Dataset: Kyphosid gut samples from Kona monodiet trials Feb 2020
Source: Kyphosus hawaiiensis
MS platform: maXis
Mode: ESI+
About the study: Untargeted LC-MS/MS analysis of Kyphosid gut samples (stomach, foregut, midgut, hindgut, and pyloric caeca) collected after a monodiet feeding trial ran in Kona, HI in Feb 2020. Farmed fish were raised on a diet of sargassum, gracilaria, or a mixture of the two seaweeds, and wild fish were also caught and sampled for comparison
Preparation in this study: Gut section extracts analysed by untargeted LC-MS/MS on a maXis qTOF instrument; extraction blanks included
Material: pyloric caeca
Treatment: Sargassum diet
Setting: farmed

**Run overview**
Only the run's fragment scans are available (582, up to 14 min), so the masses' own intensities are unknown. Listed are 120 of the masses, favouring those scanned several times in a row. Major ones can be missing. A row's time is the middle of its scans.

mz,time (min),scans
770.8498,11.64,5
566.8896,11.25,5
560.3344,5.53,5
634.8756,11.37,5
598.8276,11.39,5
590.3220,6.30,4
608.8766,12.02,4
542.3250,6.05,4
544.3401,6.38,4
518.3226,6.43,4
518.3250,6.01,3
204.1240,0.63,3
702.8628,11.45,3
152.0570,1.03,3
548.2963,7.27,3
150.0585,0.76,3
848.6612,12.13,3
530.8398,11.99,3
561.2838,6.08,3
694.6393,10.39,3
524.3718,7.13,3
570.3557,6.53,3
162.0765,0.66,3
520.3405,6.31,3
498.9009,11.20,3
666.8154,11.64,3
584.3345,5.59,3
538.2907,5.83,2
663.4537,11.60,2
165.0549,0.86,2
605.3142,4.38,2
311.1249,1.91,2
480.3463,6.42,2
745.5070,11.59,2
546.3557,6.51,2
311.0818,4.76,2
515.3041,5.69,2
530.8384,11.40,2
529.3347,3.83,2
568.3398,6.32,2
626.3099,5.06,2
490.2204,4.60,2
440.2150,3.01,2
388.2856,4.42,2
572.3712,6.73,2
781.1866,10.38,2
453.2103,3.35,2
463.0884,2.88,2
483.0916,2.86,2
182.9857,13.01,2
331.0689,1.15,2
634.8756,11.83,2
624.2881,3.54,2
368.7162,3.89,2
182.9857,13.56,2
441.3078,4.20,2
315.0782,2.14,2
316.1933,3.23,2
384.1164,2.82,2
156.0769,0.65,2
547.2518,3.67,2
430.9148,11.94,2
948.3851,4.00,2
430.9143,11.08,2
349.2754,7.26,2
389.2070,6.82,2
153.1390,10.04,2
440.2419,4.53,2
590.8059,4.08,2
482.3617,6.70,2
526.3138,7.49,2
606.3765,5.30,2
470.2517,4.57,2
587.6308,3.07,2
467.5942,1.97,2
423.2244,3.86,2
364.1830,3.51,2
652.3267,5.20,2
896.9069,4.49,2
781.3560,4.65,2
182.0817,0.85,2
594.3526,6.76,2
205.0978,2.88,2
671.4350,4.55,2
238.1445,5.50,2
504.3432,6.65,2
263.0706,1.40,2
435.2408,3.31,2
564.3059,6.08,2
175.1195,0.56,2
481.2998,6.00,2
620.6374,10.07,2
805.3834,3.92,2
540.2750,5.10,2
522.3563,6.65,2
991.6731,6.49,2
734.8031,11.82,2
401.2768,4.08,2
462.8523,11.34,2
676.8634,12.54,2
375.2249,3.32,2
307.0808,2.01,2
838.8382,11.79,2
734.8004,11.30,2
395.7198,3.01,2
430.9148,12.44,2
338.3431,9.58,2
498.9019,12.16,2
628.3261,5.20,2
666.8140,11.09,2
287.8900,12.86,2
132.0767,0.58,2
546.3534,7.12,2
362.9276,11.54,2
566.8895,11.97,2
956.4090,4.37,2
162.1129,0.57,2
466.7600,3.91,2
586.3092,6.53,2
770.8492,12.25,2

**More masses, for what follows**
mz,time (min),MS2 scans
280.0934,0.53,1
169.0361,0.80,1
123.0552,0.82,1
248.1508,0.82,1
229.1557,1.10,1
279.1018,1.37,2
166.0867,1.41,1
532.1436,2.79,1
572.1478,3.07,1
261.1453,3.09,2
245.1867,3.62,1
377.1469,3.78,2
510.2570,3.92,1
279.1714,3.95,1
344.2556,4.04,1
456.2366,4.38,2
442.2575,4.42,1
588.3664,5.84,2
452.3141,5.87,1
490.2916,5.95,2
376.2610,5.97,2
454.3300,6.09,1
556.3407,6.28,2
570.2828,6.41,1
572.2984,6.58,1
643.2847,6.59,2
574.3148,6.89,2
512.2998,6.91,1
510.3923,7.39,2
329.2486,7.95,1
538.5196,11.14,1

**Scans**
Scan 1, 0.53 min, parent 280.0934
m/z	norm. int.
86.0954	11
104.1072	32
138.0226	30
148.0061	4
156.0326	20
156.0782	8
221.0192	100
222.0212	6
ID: Best structure, with high confidence: Glycero-3-phosphocholine, C[N+](C)(C)CCOP(=O)([O-])OCC(O)CO (C8H20NO6P, [M+Na]+). Likely class: Glycerophospholipids.
Fragment ions:
221.0192 = C5H11NaO6P+ (*CCOP(=O)([O-])OCC(O)CO)
156.0782 = C4H15NO3P+ (C4H5NaO3 lost)
104.1072 = C5H14NO+ choline
86.0954 = C5H12N+ (C3H8NaO6P lost)
Candidates for C8H20NO6P [M+Na]+, with the chance of each:
Glycero-3-phosphocholine, C[N+](C)(C)CCOP(=O)([O-])OCC(O)CO: 0.93
none of these: 0.07

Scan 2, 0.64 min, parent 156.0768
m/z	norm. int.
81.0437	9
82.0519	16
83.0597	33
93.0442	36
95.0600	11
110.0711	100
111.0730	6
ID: Putatively histidine (C6H9N3O2, [M+H]+): NC(Cc1cnc[nH]1)C(=O)O A positional isomer or stereoisomer could give the same spectrum.
Fragment ions:
110.0711 = C5H8N3+ histidine immonium
95.0600 = C5H7N2+ (CH3NO2 lost)
93.0442 = C5H5N2+ (CH5NO2 lost)
83.0597 = C4H7N2+ (*Cc1cnc[nH]1)
81.0437 = C4H5N2+ (*Cc1cnc[nH]1)

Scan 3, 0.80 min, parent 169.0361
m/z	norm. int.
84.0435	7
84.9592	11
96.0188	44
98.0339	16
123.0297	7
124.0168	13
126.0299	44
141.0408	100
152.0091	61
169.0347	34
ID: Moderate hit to Uric acid, O=c1[nH]c(=O)c2[nH]c(=O)[nH]c2[nH]1; C5H4N4O3 as [M+H]+. The formula is firmer than the structure.
Fragment ions:
169.0347 = C5H5N4O3+ (precursor)
141.0408 = C4H5N4O2+ (CO lost)
126.0299 = C4H4N3O2+ (HNCO lost)
98.0339 = C3H4N3O+ (C2HNO2 lost)
96.0188 = C3H2N3O+ (C2H3NO2 lost)

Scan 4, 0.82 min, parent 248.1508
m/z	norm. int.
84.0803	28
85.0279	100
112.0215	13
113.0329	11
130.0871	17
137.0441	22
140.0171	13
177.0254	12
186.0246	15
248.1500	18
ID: [M+H]+ of CAR 4:0;O, C11H21NO5 (rule-based lipid annotation). The places of the oxygens and of any double bond are not determined.
Fragment ions:
248.1500 = C11H22NO5+ (precursor)
137.0441 = C4H9O5+ (C7H13N lost)
85.0279 = C4H5O2+ (C7H17NO3 lost)
84.0803 = C5H10N+ (C6H12O5 lost)

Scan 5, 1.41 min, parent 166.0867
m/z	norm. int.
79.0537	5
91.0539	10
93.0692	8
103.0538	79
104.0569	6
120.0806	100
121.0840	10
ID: Phenylalanine, C9H11NO2, [M+H]+, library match (level 2). SMILES NC(Cc1ccccc1)C(=O)O.
Fragment ions:
120.0806 = C8H10N+ phenylalanine immonium
103.0538 = C8H7+ (CH5NO2 lost)
93.0692 = C7H9+ (*Cc1ccccc1)
91.0539 = C7H7+ benzyl/tropylium
79.0537 = C6H7+ (*c1ccccc1)

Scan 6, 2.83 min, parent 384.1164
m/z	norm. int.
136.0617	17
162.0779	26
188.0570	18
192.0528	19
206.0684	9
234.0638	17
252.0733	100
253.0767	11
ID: S-N6-succinyladenosine, C14H17N5O8, [M+H]+, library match (level 2). SMILES O=C(O)CC(Nc1ncnc2c1ncn2C1OC(CO)C(O)C1O)C(=O)O.
Fragment ions:
252.0733 = C9H10N5O4+ (*n1cnc2c(NC(CC(=O)O)C(=O)O)ncnc21)
234.0638 = C11H10N2O4+•
192.0528 = C9H8N2O3+•
188.0570 = C8H6N5O+ (C6H12O7 lost)
162.0779 = C7H8N5+
136.0617 = C5H6N5+ protonated adenine

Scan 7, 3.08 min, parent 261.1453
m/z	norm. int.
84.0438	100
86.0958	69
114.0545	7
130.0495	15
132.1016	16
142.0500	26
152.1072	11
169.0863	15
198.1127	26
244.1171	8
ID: Level 3: C11H20N2O5 | [M+H]+ | gamma-Glutamylleucine or isomer | C(C)(C)CC(NC(=O)CCC(N)C(=O)O)C(=O)O.
Fragment ions:
198.1127 = C10H16NO3+ (CH5NO2 lost)
152.1072 = C9H14NO+ (C2H7NO4 lost)
142.0500 = C6H8NO3+ (C5H13NO2 lost)
132.1016 = C6H14NO2+ (C5H7NO3 lost)
130.0495 = C5H8NO3+ (C6H13NO2 lost)
114.0545 = C5H8NO2+ (C6H13NO3 lost)
86.0958 = C5H12N+ (C6H9NO5 lost)
84.0438 = C4H6NO+ (C7H15NO4 lost)

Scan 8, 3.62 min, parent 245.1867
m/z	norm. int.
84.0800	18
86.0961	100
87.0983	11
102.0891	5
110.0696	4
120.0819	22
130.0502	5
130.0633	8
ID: [M+H]+ of C12H24N2O3; probably H-Ile-Leu-OH, CCC(C)C(N)C(=O)NC(CC(C)C)C(=O)O or a near isomer.
Fragment ions:
130.0502 = C5H8NO3+ (C7H17N lost)
86.0961 = C5H12N+ (C7H13NO3 lost)
84.0800 = C5H10N+ (C7H15NO3 lost)

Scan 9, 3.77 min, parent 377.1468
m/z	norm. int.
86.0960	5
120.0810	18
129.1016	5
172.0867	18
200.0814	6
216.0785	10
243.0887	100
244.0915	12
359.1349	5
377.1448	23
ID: Tentative: Riboflavin (C17H20N4O6, [M+H]+), Cc1cc2nc3c(=O)[nH]c(=O)nc-3n(CC(O)C(O)C(O)CO)c2cc1C, or a close isomer.
Fragment ions:
377.1448 = C17H21N4O6+ (precursor)
359.1349 = C17H19N4O5+ (H2O lost)
200.0814 = C11H10N3O+ (C6H11NO5 lost)
172.0867 = C10H10N3+

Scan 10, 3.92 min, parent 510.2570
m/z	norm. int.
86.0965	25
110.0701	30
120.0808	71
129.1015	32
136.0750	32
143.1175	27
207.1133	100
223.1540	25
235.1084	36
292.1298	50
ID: Tentatively CC(C)CC(NC(=O)C(CO)NC(=O)CNC(=O)C(Cc1ccccc1)NC(=O)C(N)CO)C(=O)O or a related isomer (C23H35N5O8, [M+H]+).
Fragment ions:
292.1298 = C14H18N3O4+
235.1084 = C12H15N2O3+
207.1133 = C11H15N2O2+
143.1175 = C7H15N2O+
136.0750 = C8H10NO+
129.1015 = C6H13N2O+
120.0808 = C8H10N+
110.0701 = C5H8N3+
86.0965 = C5H12N+

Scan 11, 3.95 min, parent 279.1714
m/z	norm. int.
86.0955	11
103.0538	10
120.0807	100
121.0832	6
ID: Tentatively 2-[[(2S)-2-amino-3-phenylpropanoyl]amino]hexanoic acid, CCCCC(NC(=O)C(N)Cc1ccccc1)C(=O)O or a related isomer (C15H22N2O3, [M+H]+).
Fragment ions:
120.0807 = C8H10N+ (C7H13NO3 lost)
103.0538 = C8H7+ (C7H16N2O3 lost)
86.0955 = C5H12N+ (C10H11NO3 lost)

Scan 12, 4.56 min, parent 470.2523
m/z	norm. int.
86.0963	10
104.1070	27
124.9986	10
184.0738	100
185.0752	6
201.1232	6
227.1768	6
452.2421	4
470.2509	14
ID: Tentatively the lipid LPC 12:1;O2 (C20H40NO9P, [M+H]+).
Fragment ions:
470.2509 = C20H41NO9P+ (precursor)
452.2421 = C20H39NO8P+ (H2O lost)
184.0738 = C5H15NO4P+
124.9986 = C2H6O4P+
104.1070 = C5H14NO+
86.0963 = C5H12N+

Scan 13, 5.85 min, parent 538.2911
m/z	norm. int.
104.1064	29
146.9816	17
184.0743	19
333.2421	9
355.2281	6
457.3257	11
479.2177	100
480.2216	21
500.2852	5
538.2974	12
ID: Probably LPC 18:4, C26H46NO7P, as [M+Na]+.
Fragment ions:
479.2177 = C23H37NaO7P+ (C3H9N lost)
355.2281 = C23H31O3+
333.2421 = C21H33O3+
146.9816 = C2H5NaO4P+
104.1064 = C5H14NO+

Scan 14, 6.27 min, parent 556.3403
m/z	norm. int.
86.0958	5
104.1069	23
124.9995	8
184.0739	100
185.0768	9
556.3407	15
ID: [M+H]+ of LPC 21:5, C29H50NO7P (rule-based lipid annotation). The chain is known only by its carbons and double bonds.
Fragment ions:
556.3407 = C29H51NO7P+ (precursor)
184.0739 = C5H15NO4P+
124.9995 = C2H6O4P+
104.1069 = C5H14NO+
86.0958 = C5H12N+

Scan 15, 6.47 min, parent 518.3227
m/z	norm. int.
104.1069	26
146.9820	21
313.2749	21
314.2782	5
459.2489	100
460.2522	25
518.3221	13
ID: Tentative: LPC 16:0 (C24H50NO7P, [M+Na]+). Branching and the place of the chain on the backbone are not determined.
Fragment ions:
518.3221 = C24H50NNaO7P+ (precursor)
459.2489 = C21H41NaO7P+ (C3H9N lost)
313.2749 = C19H37O3+
146.9820 = C2H5NaO4P+
104.1069 = C5H14NO+

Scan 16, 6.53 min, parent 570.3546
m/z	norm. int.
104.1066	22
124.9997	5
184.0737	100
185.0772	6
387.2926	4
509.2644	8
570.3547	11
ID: Level 3: LPC 22:5 | C30H52NO7P | [M+H]+.
Fragment ions:
570.3547 = C30H53NO7P+ (precursor)
184.0737 = C5H15NO4P+
124.9997 = C2H6O4P+
104.1066 = C5H14NO+

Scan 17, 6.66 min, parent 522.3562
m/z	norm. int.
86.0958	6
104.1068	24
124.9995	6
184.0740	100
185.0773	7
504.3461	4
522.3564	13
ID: LPC 18:1, C26H52NO7P, [M+H]+; lysophosphatidylcholine by its class-specific fragments. The chain is known only by its carbons and double bonds.
Fragment ions:
522.3564 = C26H53NO7P+ (precursor)
504.3461 = C26H51NO6P+ (H2O lost)
184.0740 = C5H15NO4P+
124.9995 = C2H6O4P+
104.1068 = C5H14NO+
86.0958 = C5H12N+

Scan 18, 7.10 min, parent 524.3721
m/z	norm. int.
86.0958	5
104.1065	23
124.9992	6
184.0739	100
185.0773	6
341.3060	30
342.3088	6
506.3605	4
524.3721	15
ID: LPC 18:0, C26H54NO7P, [M+H]+; lysophosphatidylcholine by its class-specific fragments. The spectrum gives chain length, not branching or attachment site.
Fragment ions:
524.3721 = C26H55NO7P+ (precursor)
506.3605 = C26H53NO6P+ (H2O lost)
341.3060 = C21H41O3+ (C5H14NO4P lost)
184.0739 = C5H15NO4P+
124.9992 = C2H6O4P+
104.1065 = C5H14NO+
86.0958 = C5H12N+

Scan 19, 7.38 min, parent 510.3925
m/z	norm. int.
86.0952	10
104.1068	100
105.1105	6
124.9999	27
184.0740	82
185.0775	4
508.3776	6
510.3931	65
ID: [M+H]+ of LPC O-18:0, C26H56NO6P; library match, given at the level the spectrum supports.
Fragment ions:
510.3931 = C26H57NO6P+ (precursor)
184.0740 = C5H15NO4P+
124.9999 = C2H6O4P+
104.1068 = C5H14NO+
86.0952 = C5H12N+

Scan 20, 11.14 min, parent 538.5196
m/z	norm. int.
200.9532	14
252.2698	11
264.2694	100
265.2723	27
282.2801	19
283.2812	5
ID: Lipid: Cer 18:1;O2/16:0 (C34H67NO3, [M+H]+). Double-bond positions are not determined.
Fragment ions:
282.2801 = C18H36NO+
264.2694 = C18H34N+
252.2698 = C17H34N+

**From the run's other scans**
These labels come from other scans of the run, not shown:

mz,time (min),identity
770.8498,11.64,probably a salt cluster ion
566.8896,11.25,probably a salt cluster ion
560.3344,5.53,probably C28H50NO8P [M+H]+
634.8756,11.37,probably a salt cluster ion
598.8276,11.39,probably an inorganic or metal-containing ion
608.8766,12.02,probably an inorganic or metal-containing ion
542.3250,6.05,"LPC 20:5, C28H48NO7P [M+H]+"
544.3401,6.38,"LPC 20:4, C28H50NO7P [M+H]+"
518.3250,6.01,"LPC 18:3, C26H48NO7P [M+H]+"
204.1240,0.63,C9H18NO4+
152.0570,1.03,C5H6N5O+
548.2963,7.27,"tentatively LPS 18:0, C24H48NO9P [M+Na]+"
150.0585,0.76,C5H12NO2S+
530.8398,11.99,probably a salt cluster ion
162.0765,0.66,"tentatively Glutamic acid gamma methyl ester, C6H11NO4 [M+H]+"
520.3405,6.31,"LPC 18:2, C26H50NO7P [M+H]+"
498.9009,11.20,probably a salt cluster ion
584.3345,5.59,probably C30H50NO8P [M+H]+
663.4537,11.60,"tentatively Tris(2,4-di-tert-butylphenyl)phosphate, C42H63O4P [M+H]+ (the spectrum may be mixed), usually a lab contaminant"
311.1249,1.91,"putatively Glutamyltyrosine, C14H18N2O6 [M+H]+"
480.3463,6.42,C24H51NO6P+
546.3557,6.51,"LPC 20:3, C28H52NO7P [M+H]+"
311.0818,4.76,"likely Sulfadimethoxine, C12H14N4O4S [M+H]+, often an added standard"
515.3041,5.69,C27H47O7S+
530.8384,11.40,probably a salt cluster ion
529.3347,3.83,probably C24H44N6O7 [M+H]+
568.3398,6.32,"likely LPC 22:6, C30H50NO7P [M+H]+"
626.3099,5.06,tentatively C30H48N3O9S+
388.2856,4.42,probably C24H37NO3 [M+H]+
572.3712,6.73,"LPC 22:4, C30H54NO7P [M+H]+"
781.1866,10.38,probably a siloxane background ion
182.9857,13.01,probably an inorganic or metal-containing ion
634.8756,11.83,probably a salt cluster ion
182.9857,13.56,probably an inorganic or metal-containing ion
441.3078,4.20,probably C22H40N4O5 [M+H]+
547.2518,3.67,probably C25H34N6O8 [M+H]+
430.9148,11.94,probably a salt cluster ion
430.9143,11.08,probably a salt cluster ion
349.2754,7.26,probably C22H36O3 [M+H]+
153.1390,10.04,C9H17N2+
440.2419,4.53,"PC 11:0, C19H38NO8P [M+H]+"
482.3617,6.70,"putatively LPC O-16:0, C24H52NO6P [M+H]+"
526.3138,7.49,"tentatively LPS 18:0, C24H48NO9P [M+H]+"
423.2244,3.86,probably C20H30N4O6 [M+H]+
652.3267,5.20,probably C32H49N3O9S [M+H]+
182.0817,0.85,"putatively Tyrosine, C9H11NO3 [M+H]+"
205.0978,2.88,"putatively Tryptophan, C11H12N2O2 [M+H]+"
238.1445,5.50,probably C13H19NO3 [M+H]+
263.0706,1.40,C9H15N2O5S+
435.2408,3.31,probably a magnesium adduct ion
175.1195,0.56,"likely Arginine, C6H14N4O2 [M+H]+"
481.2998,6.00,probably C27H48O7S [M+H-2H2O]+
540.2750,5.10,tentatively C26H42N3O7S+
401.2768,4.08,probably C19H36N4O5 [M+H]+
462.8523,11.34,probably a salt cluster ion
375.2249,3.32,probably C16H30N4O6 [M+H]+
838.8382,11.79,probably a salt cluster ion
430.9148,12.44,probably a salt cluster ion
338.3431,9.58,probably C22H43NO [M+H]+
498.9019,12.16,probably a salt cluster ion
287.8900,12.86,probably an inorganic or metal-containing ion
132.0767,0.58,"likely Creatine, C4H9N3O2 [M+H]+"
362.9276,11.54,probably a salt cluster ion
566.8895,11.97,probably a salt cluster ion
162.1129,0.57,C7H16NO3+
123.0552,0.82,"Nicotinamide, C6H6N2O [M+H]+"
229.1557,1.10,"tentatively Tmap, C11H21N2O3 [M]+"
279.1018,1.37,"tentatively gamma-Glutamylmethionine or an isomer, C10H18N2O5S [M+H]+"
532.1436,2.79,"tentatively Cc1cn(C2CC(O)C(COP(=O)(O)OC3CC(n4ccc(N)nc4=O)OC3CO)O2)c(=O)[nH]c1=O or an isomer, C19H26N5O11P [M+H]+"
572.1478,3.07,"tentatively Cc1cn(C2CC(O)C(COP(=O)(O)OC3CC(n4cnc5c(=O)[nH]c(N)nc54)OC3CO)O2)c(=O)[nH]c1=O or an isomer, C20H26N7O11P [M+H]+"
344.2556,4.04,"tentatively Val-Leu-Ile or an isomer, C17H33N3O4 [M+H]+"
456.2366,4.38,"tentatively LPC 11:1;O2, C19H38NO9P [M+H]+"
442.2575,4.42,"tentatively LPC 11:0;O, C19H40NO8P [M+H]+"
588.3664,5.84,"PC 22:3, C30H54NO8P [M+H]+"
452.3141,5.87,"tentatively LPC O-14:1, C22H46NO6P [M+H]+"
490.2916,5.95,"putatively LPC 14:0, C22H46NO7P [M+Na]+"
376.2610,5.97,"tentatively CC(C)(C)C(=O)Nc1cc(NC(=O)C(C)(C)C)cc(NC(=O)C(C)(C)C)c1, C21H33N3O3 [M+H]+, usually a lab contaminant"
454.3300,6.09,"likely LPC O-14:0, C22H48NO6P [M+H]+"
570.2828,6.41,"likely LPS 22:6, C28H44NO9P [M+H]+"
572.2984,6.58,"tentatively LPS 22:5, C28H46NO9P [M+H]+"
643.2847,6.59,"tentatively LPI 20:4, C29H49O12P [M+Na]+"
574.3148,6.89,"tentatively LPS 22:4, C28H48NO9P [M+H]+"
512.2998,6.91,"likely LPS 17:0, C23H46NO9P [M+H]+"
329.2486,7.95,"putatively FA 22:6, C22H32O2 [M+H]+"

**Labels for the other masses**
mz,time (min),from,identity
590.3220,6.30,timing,probably [M+Na]+ of the molecule that gives 568.3398 (likely LPC 22:6)
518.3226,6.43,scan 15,"tentatively LPC 16:0 or an isomer, C24H50NO7P [M+Na]+"
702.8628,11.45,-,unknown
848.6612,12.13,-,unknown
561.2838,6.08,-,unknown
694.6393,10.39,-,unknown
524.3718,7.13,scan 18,"LPC 18:0, C26H54NO7P [M+H]+"
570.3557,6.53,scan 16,"LPC 22:5, C30H52NO7P [M+H]+"
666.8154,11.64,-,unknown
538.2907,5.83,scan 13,"likely LPC 18:4, C26H46NO7P [M+Na]+"
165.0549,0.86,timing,probably [M+H-NH3]+ of the molecule that gives 182.0817 (putatively Tyrosine)
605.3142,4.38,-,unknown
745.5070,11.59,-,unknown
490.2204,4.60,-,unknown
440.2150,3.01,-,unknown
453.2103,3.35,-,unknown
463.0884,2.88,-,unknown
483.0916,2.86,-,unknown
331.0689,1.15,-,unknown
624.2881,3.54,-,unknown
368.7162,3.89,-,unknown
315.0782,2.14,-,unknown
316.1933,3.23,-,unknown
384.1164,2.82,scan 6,"putatively S-N6-succinyladenosine, C14H17N5O8 [M+H]+"
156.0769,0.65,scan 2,"putatively histidine, C6H9N3O2 [M+H]+"
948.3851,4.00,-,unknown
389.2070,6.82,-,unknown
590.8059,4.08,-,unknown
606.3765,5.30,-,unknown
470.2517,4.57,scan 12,"tentatively LPC 12:1;O2, C20H40NO9P [M+H]+"
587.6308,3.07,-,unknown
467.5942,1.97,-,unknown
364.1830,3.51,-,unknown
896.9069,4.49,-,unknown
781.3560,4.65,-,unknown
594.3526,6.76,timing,probably [M+Na]+ of the molecule that gives 572.3712 (LPC 22:4)
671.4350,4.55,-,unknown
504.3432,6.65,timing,probably [M+Na]+ of the molecule that gives 482.3617 (putatively LPC O-16:0)
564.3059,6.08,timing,probably [M+Na]+ of the molecule that gives 542.3250 (LPC 20:5)
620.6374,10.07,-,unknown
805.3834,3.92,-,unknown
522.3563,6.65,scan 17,"LPC 18:1, C26H52NO7P [M+H]+"
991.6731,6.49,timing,probably [2M+H]+ of the molecule that gives 518.3226 (tentatively LPC 16:0 or an isomer)
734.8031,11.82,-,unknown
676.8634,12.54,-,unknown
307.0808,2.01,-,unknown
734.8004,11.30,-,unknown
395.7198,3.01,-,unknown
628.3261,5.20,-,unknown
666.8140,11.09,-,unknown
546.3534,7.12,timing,probably [M+Na]+ of the molecule that gives 524.3718 (LPC 18:0)
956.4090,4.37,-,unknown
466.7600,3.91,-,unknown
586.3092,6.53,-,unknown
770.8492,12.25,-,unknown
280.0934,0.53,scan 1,"Glycero-3-phosphocholine, C8H20NO6P [M+Na]+"
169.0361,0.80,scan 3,"tentatively Uric acid or an isomer, C5H4N4O3 [M+H]+"
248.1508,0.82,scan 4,"CAR 4:0;O, C11H21NO5 [M+H]+"
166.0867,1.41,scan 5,"putatively Phenylalanine, C9H11NO2 [M+H]+"
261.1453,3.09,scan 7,"tentatively gamma-Glutamylleucine or an isomer, C11H20N2O5 [M+H]+"
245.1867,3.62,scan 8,"likely H-Ile-Leu-OH or an isomer, C12H24N2O3 [M+H]+"
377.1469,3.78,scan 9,"tentatively Riboflavin or an isomer, C17H20N4O6 [M+H]+"
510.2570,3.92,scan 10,"tentatively CC(C)CC(NC(=O)C(CO)NC(=O)CNC(=O)C(Cc1ccccc1)NC(=O)C(N)CO)C(=O)O or an isomer, C23H35N5O8 [M+H]+"
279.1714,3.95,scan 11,"tentatively 2-[[(2S)-2-amino-3-phenylpropanoyl]amino]hexanoic acid or an isomer, C15H22N2O3 [M+H]+"
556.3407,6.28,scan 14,"LPC 21:5, C29H50NO7P [M+H]+"
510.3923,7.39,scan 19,"putatively LPC O-18:0, C26H56NO6P [M+H]+"
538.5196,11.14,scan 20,"Cer 18:1;O2/16:0, C34H67NO3 [M+H]+"

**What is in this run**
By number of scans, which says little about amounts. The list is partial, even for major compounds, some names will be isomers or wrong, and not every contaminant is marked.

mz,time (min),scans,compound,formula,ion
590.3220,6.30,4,likely LPC 22:6,C30H50NO7P,probably [M+Na]+
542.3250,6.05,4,LPC 20:5,C28H48NO7P,[M+H]+
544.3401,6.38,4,LPC 20:4,C28H50NO7P,[M+H]+
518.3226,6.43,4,tentatively LPC 16:0 or an isomer,C24H50NO7P,[M+Na]+
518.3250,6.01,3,LPC 18:3,C26H48NO7P,[M+H]+
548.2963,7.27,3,tentatively LPS 18:0,C24H48NO9P,[M+Na]+
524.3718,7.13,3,LPC 18:0,C26H54NO7P,[M+H]+
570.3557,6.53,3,LPC 22:5,C30H52NO7P,[M+H]+
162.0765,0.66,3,tentatively Glutamic acid gamma methyl ester,C6H11NO4,[M+H]+
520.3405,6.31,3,LPC 18:2,C26H50NO7P,[M+H]+
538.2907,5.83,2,likely LPC 18:4,C26H46NO7P,[M+Na]+
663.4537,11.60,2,"tentatively Tris(2,4-di-tert-butylphenyl)phosphate (the spectrum may be mixed), usually a lab contaminant",C42H63O4P,[M+H]+
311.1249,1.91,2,putatively Glutamyltyrosine,C14H18N2O6,[M+H]+
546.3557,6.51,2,LPC 20:3,C28H52NO7P,[M+H]+
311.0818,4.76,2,"likely Sulfadimethoxine, often an added standard",C12H14N4O4S,[M+H]+
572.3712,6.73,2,LPC 22:4,C30H54NO7P,[M+H]+
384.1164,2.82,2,putatively S-N6-succinyladenosine,C14H17N5O8,[M+H]+
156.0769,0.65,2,putatively histidine,C6H9N3O2,[M+H]+
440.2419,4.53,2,PC 11:0,C19H38NO8P,[M+H]+
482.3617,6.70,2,putatively LPC O-16:0,C24H52NO6P,[M+H]+
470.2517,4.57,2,tentatively LPC 12:1;O2,C20H40NO9P,[M+H]+
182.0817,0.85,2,putatively Tyrosine,C9H11NO3,[M+H]+
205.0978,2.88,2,putatively Tryptophan,C11H12N2O2,[M+H]+
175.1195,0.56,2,likely Arginine,C6H14N4O2,[M+H]+
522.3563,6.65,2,LPC 18:1,C26H52NO7P,[M+H]+
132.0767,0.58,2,likely Creatine,C4H9N3O2,[M+H]+
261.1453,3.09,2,tentatively gamma-Glutamylleucine or an isomer,C11H20N2O5,[M+H]+
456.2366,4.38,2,tentatively LPC 11:1;O2,C19H38NO9P,[M+H]+
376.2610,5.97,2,"tentatively CC(C)(C)C(=O)Nc1cc(NC(=O)C(C)(C)C)cc(NC(=O)C(C)(C)C)c1, usually a lab contaminant",C21H33N3O3,[M+H]+
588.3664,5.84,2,PC 22:3,C30H54NO8P,[M+H]+
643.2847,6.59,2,tentatively LPI 20:4,C29H49O12P,[M+Na]+
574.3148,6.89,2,tentatively LPS 22:4,C28H48NO9P,[M+H]+
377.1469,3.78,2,tentatively Riboflavin or an isomer,C17H20N4O6,[M+H]+
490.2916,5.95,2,putatively LPC 14:0,C22H46NO7P,[M+Na]+
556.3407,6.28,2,LPC 21:5,C29H50NO7P,[M+H]+
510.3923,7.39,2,putatively LPC O-18:0,C26H56NO6P,[M+H]+
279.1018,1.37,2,tentatively gamma-Glutamylmethionine or an isomer,C10H18N2O5S,[M+H]+
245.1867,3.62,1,likely H-Ile-Leu-OH or an isomer,C12H24N2O3,[M+H]+
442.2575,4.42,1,tentatively LPC 11:0;O,C19H40NO8P,[M+H]+
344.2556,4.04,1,tentatively Val-Leu-Ile or an isomer,C17H33N3O4,[M+H]+
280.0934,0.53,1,Glycero-3-phosphocholine,C8H20NO6P,[M+Na]+
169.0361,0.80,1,tentatively Uric acid or an isomer,C5H4N4O3,[M+H]+
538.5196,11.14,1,Cer 18:1;O2/16:0,C34H67NO3,[M+H]+
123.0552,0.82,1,Nicotinamide,C6H6N2O,[M+H]+
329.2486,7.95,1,putatively FA 22:6,C22H32O2,[M+H]+
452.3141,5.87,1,tentatively LPC O-14:1,C22H46NO6P,[M+H]+
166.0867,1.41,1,putatively Phenylalanine,C9H11NO2,[M+H]+
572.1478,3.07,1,tentatively Cc1cn(C2CC(O)C(COP(=O)(O)OC3CC(n4cnc5c(=O)[nH]c(N)nc54)OC3CO)O2)c(=O)[nH]c1=O or an isomer,C20H26N7O11P,[M+H]+
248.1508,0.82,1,CAR 4:0;O,C11H21NO5,[M+H]+
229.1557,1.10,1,tentatively Tmap,C11H21N2O3,[M]+
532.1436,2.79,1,tentatively Cc1cn(C2CC(O)C(COP(=O)(O)OC3CC(n4ccc(N)nc4=O)OC3CO)O2)c(=O)[nH]c1=O or an isomer,C19H26N5O11P,[M+H]+
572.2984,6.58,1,tentatively LPS 22:5,C28H46NO9P,[M+H]+
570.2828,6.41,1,likely LPS 22:6,C28H44NO9P,[M+H]+
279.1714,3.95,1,tentatively 2-[[(2S)-2-amino-3-phenylpropanoyl]amino]hexanoic acid or an isomer,C15H22N2O3,[M+H]+
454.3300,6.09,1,likely LPC O-14:0,C22H48NO6P,[M+H]+
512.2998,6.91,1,likely LPS 17:0,C23H46NO9P,[M+H]+
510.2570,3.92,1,tentatively CC(C)CC(NC(=O)C(CO)NC(=O)CNC(=O)C(Cc1ccccc1)NC(=O)C(N)CO)C(=O)O or an isomer,C23H35N5O8,[M+H]+